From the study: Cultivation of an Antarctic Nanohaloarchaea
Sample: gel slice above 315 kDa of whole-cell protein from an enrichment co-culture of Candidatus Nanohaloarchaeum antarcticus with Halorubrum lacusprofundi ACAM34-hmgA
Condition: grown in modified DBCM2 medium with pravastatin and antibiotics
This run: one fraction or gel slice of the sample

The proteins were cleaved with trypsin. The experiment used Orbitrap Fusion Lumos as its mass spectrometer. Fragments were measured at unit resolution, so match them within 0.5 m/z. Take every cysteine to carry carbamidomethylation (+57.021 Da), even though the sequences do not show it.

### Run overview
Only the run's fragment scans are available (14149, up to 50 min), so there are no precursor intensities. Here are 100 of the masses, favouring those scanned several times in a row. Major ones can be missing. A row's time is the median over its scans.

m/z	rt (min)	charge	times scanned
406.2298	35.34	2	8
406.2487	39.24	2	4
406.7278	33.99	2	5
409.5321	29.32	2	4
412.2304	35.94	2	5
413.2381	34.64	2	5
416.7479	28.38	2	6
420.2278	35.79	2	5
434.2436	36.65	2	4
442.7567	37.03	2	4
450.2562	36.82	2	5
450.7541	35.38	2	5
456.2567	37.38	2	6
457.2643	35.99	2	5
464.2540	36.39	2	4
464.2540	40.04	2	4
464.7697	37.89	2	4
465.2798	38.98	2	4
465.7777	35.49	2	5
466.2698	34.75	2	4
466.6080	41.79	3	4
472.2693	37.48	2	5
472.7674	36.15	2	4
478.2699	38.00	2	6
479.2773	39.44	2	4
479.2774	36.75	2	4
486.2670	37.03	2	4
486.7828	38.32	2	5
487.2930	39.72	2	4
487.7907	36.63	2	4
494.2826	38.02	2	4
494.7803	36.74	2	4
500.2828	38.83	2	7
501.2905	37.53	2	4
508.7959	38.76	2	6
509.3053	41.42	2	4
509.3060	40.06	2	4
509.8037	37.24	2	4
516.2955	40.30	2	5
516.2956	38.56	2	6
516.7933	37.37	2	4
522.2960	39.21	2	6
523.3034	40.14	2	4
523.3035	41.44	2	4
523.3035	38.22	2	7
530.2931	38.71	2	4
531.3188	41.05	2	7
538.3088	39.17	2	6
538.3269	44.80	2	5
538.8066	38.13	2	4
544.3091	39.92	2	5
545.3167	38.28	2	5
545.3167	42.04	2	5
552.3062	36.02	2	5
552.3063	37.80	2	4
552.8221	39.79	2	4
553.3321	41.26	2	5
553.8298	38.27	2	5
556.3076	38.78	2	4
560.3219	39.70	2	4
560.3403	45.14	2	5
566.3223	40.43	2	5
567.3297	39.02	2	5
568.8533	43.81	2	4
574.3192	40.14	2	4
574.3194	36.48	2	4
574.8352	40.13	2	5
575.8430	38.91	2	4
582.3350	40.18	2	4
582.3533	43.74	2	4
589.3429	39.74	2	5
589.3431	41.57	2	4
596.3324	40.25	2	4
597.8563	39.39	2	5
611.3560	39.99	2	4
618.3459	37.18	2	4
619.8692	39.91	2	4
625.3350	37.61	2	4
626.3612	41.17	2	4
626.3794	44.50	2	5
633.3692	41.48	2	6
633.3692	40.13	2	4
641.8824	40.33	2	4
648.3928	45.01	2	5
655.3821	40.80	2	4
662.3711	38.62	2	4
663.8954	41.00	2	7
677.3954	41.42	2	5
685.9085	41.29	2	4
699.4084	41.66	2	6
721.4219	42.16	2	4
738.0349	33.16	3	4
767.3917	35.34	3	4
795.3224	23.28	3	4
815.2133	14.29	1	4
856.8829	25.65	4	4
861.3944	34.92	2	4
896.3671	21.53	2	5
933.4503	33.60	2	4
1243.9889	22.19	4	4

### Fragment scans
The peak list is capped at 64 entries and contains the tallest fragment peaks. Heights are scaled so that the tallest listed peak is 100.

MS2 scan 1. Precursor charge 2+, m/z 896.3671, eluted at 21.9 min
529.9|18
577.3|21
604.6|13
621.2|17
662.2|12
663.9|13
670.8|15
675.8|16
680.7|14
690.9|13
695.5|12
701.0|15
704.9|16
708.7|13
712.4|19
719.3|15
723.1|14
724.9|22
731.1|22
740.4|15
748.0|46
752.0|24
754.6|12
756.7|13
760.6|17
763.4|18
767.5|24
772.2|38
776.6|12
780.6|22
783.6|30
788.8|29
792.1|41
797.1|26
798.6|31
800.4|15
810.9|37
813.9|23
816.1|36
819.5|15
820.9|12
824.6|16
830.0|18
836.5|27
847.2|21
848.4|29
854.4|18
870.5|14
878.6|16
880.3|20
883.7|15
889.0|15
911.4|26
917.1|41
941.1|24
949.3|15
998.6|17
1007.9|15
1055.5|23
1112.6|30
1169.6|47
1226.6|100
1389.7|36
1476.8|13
Ions assigned: 577.3 y7; 740.4 y8; 854.4 y10; 911.4 y11; 998.6 y12; 1055.5 y13; 1112.6 y14; 1169.6 y15; 1226.6 y16; 1389.7 y17; 695.5 y17 2+; 1476.8 y18; 767.5 y19 2+; 719.3 b10-H2O
Putative IDs:
1) GGSGGSYGGGGSGGGYGGGSGSR [99%]

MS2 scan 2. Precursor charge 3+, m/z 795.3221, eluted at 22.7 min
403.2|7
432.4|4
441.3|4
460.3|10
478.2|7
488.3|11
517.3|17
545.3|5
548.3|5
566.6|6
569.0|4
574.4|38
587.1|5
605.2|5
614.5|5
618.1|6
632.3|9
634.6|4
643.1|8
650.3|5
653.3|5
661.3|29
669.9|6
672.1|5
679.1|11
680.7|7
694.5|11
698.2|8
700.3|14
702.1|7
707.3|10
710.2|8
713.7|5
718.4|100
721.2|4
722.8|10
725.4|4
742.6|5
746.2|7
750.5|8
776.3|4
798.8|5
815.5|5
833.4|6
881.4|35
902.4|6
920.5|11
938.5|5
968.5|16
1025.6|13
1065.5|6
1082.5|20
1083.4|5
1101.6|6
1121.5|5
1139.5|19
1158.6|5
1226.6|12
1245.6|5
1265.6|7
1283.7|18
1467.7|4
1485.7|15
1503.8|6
Ions assigned: 403.2 y5; 460.3 y6; 517.3 y7; 574.4 y8; 661.3 y9; 718.4 y10; 881.4 y11; 441.3 y11 2+; 968.5 y12; 1025.6 y13; 1082.5 y14; 1139.5 y15; 1226.6 y16; 1283.7 y17; 650.3 b9; 707.3 b10; 938.5 b13; 1101.6 b14; 1158.6 b15; 1245.6 b16; 1503.8 b20; 1065.5 y14-NH3; 1121.5 y15-H2O; 1265.6 y17-H2O; 488.3 b7-H2O; 545.3 b8-H2O; 632.3 b9-H2O; 833.4 b12-H2O; 920.5 b13-H2O; 1485.7 b20-H2O; 478.2 a7
Putative IDs:
1) GGGGGGYGSGGSSYGSGGGSYGSGGGGGGGR [99%]

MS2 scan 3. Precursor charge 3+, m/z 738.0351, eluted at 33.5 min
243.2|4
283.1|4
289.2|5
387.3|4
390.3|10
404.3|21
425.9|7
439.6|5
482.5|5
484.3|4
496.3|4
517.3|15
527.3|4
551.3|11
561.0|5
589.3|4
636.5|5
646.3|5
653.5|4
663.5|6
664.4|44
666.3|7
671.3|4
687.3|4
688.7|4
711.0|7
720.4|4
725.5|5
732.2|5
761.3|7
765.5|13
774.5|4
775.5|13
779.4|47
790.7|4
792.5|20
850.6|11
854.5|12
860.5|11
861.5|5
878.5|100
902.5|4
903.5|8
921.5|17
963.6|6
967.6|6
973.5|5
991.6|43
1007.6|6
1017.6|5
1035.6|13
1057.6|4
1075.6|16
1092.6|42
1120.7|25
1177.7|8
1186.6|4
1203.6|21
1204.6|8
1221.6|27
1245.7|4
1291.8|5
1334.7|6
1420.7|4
Ions assigned: 289.2 y3; 404.3 y4; 517.3 y5; 792.5 y7; 921.5 y8; 1035.6 y9; 1092.6 y10; 1221.6 y11; 1334.7 y12; 551.3 b5; 779.4 b7; 390.3 b7 2+; 878.5 b8; 991.6 b9; 496.3 b9 2+; 1120.7 b10; 561.0 b10 2+; 1177.7 b11; 589.3 b11 2+; 1291.8 b12; 1420.7 b13; 711.0 b13 2+; 387.3 y4-NH3; 774.5 y7-H2O; 903.5 y8-H2O; 1017.6 y9-H2O; 1075.6 y10-NH3; 1203.6 y11-H2O; 860.5 b8-H2O; 973.5 b9-H2O; 850.6 a8; 664.4 y6 or b6
Putative IDs:
1) LGEHNIDVLEGNEQFIN[Deamidated]AAK [95%]

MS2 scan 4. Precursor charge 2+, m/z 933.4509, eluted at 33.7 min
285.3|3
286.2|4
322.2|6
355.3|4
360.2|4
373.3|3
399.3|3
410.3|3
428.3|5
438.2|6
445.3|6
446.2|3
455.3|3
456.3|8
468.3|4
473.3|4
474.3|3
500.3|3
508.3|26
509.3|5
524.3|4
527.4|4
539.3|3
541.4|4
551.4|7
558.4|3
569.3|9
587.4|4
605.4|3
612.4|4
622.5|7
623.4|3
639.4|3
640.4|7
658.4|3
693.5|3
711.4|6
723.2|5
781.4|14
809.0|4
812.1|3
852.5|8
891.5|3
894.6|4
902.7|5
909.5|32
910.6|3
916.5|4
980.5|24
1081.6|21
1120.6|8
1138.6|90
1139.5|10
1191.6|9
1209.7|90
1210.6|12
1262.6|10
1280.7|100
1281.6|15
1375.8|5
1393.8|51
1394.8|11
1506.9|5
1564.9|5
Ions assigned: 322.2 y2; 508.3 y4; 623.4 y5; 781.4 y7; 852.5 y8; 909.5 y9; 980.5 y10; 1081.6 y11; 541.4 y11 2+; 1138.6 y12; 1209.7 y13; 1280.7 y14; 1393.8 y15; 1506.9 y16; 360.2 b4; 473.3 b5; 891.5 y9-H2O; 1120.6 y12-H2O; 1191.6 y13-H2O; 1262.6 y14-H2O; 1375.8 y15-H2O; 285.3 b3-H2O; 286.2 b3-NH3; 455.3 b5-H2O; 456.3 b5-NH3; 569.3 b6-NH3; 639.4 b7-H2O; 640.4 b7-NH3; 711.4 b8-NH3; 445.3 a5; 558.4 a6; 509.3 y4 iso1; 910.6 y9 iso1; 1139.5 y12 iso1; 1210.6 y13 iso1; 1281.6 y14 iso1; 1394.8 y15 iso1
Putative IDs:
1) TSNGLLAAGTAGAGTDGEFR [99%]

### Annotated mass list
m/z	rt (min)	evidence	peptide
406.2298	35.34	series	likely an ethoxylated polymer, one of a series with steps of C2H4O
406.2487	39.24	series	likely an ethoxylated polymer, one of a series with steps of C2H4O
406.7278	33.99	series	likely an ethoxylated polymer, one of a series with steps of C2H4O
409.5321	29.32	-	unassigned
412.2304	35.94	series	likely an ethoxylated polymer, one of a series with steps of C2H4O
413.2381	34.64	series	likely an ethoxylated polymer, one of a series with steps of C2H4O
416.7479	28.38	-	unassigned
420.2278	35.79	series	likely an ethoxylated polymer, one of a series with steps of C2H4O
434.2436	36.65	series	likely an ethoxylated polymer, one of a series with steps of C2H4O
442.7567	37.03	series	likely an ethoxylated polymer, one of a series with steps of C2H4O
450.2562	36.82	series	likely an ethoxylated polymer, one of a series with steps of C2H4O
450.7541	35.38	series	likely an ethoxylated polymer, one of a series with steps of C2H4O
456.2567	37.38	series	likely an ethoxylated polymer, one of a series with steps of C2H4O
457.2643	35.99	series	likely an ethoxylated polymer, one of a series with steps of C2H4O
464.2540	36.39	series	likely an ethoxylated polymer, one of a series with steps of C2H4O
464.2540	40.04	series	likely an ethoxylated polymer, one of a series with steps of C2H4O
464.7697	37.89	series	likely an ethoxylated polymer, one of a series with steps of C2H4O
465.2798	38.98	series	likely an ethoxylated polymer, one of a series with steps of C2H4O
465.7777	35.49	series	likely an ethoxylated polymer, one of a series with steps of C2H4O
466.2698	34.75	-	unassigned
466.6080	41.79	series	likely an ethoxylated polymer, one of a series with steps of C2H4O
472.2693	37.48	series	likely an ethoxylated polymer, one of a series with steps of C2H4O
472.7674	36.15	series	likely an ethoxylated polymer, one of a series with steps of C2H4O
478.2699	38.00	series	likely an ethoxylated polymer, one of a series with steps of C2H4O
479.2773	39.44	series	likely an ethoxylated polymer, one of a series with steps of C2H4O
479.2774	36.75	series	likely an ethoxylated polymer, one of a series with steps of C2H4O
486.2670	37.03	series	likely an ethoxylated polymer, one of a series with steps of C2H4O
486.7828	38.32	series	likely an ethoxylated polymer, one of a series with steps of C2H4O
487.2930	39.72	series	likely an ethoxylated polymer, one of a series with steps of C2H4O
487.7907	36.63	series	likely an ethoxylated polymer, one of a series with steps of C2H4O
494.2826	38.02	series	likely an ethoxylated polymer, one of a series with steps of C2H4O
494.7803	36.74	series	likely an ethoxylated polymer, one of a series with steps of C2H4O
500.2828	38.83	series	likely an ethoxylated polymer, one of a series with steps of C2H4O
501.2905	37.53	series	likely an ethoxylated polymer, one of a series with steps of C2H4O
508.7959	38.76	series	likely an ethoxylated polymer, one of a series with steps of C2H4O
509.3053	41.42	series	likely an ethoxylated polymer, one of a series with steps of C2H4O
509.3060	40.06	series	likely an ethoxylated polymer, one of a series with steps of C2H4O
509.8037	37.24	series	likely an ethoxylated polymer, one of a series with steps of C2H4O
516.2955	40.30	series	likely an ethoxylated polymer, one of a series with steps of C2H4O
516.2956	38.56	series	likely an ethoxylated polymer, one of a series with steps of C2H4O
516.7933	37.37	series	likely an ethoxylated polymer, one of a series with steps of C2H4O
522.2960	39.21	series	likely an ethoxylated polymer, one of a series with steps of C2H4O
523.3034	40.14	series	likely an ethoxylated polymer, one of a series with steps of C2H4O
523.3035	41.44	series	likely an ethoxylated polymer, one of a series with steps of C2H4O
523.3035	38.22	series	likely an ethoxylated polymer, one of a series with steps of C2H4O
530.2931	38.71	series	likely an ethoxylated polymer, one of a series with steps of C2H4O
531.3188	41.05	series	likely an ethoxylated polymer, one of a series with steps of C2H4O
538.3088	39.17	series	likely an ethoxylated polymer, one of a series with steps of C2H4O
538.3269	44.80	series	likely an ethoxylated polymer, one of a series with steps of C2H4O
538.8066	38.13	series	likely an ethoxylated polymer, one of a series with steps of C2H4O
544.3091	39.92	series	likely an ethoxylated polymer, one of a series with steps of C2H4O
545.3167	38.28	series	likely an ethoxylated polymer, one of a series with steps of C2H4O
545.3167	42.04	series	likely an ethoxylated polymer, one of a series with steps of C2H4O
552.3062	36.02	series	likely an ethoxylated polymer, one of a series with steps of C2H4O
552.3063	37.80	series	likely an ethoxylated polymer, one of a series with steps of C2H4O
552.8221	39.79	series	likely an ethoxylated polymer, one of a series with steps of C2H4O
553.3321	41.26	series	likely an ethoxylated polymer, one of a series with steps of C2H4O
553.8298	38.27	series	likely an ethoxylated polymer, one of a series with steps of C2H4O
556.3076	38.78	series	likely an ethoxylated polymer, one of a series with steps of C2H4O
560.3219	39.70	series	likely an ethoxylated polymer, one of a series with steps of C2H4O
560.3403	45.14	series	likely an ethoxylated polymer, one of a series with steps of C2H4O
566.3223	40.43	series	likely an ethoxylated polymer, one of a series with steps of C2H4O
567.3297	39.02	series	likely an ethoxylated polymer, one of a series with steps of C2H4O
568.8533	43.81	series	likely an ethoxylated polymer, one of a series with steps of C2H4O
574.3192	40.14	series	likely an ethoxylated polymer, one of a series with steps of C2H4O
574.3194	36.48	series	likely an ethoxylated polymer, one of a series with steps of C2H4O
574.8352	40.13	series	likely an ethoxylated polymer, one of a series with steps of C2H4O
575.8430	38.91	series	likely an ethoxylated polymer, one of a series with steps of C2H4O
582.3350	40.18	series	likely an ethoxylated polymer, one of a series with steps of C2H4O
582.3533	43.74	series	likely an ethoxylated polymer, one of a series with steps of C2H4O
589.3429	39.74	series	likely an ethoxylated polymer, one of a series with steps of C2H4O
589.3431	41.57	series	likely an ethoxylated polymer, one of a series with steps of C2H4O
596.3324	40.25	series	likely an ethoxylated polymer, one of a series with steps of C2H4O
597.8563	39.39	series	likely an ethoxylated polymer, one of a series with steps of C2H4O
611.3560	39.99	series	likely an ethoxylated polymer, one of a series with steps of C2H4O
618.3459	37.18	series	likely an ethoxylated polymer, one of a series with steps of C2H4O
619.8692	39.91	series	likely an ethoxylated polymer, one of a series with steps of C2H4O
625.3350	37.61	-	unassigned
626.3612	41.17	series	likely an ethoxylated polymer, one of a series with steps of C2H4O
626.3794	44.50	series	likely an ethoxylated polymer, one of a series with steps of C2H4O
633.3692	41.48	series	likely an ethoxylated polymer, one of a series with steps of C2H4O
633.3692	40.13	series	likely an ethoxylated polymer, one of a series with steps of C2H4O
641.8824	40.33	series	likely an ethoxylated polymer, one of a series with steps of C2H4O
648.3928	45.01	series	likely an ethoxylated polymer, one of a series with steps of C2H4O
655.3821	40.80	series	likely an ethoxylated polymer, one of a series with steps of C2H4O
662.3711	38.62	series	likely an ethoxylated polymer, one of a series with steps of C2H4O
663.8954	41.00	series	likely an ethoxylated polymer, one of a series with steps of C2H4O
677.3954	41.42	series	likely an ethoxylated polymer, one of a series with steps of C2H4O
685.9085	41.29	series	likely an ethoxylated polymer, one of a series with steps of C2H4O
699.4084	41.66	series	likely an ethoxylated polymer, one of a series with steps of C2H4O
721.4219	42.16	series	likely an ethoxylated polymer, one of a series with steps of C2H4O
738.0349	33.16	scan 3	LGEHNIDVLEGNEQFIN[Deamidated]AAK
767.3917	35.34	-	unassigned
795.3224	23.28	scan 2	GGGGGGYGSGGSSYGSGGGSYGSGGGGGGGR
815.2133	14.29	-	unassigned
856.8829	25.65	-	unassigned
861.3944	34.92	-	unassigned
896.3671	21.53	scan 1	GGSGGSYGGGGSGGGYGGGSGSR
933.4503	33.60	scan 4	TSNGLLAAGTAGAGTDGEFR
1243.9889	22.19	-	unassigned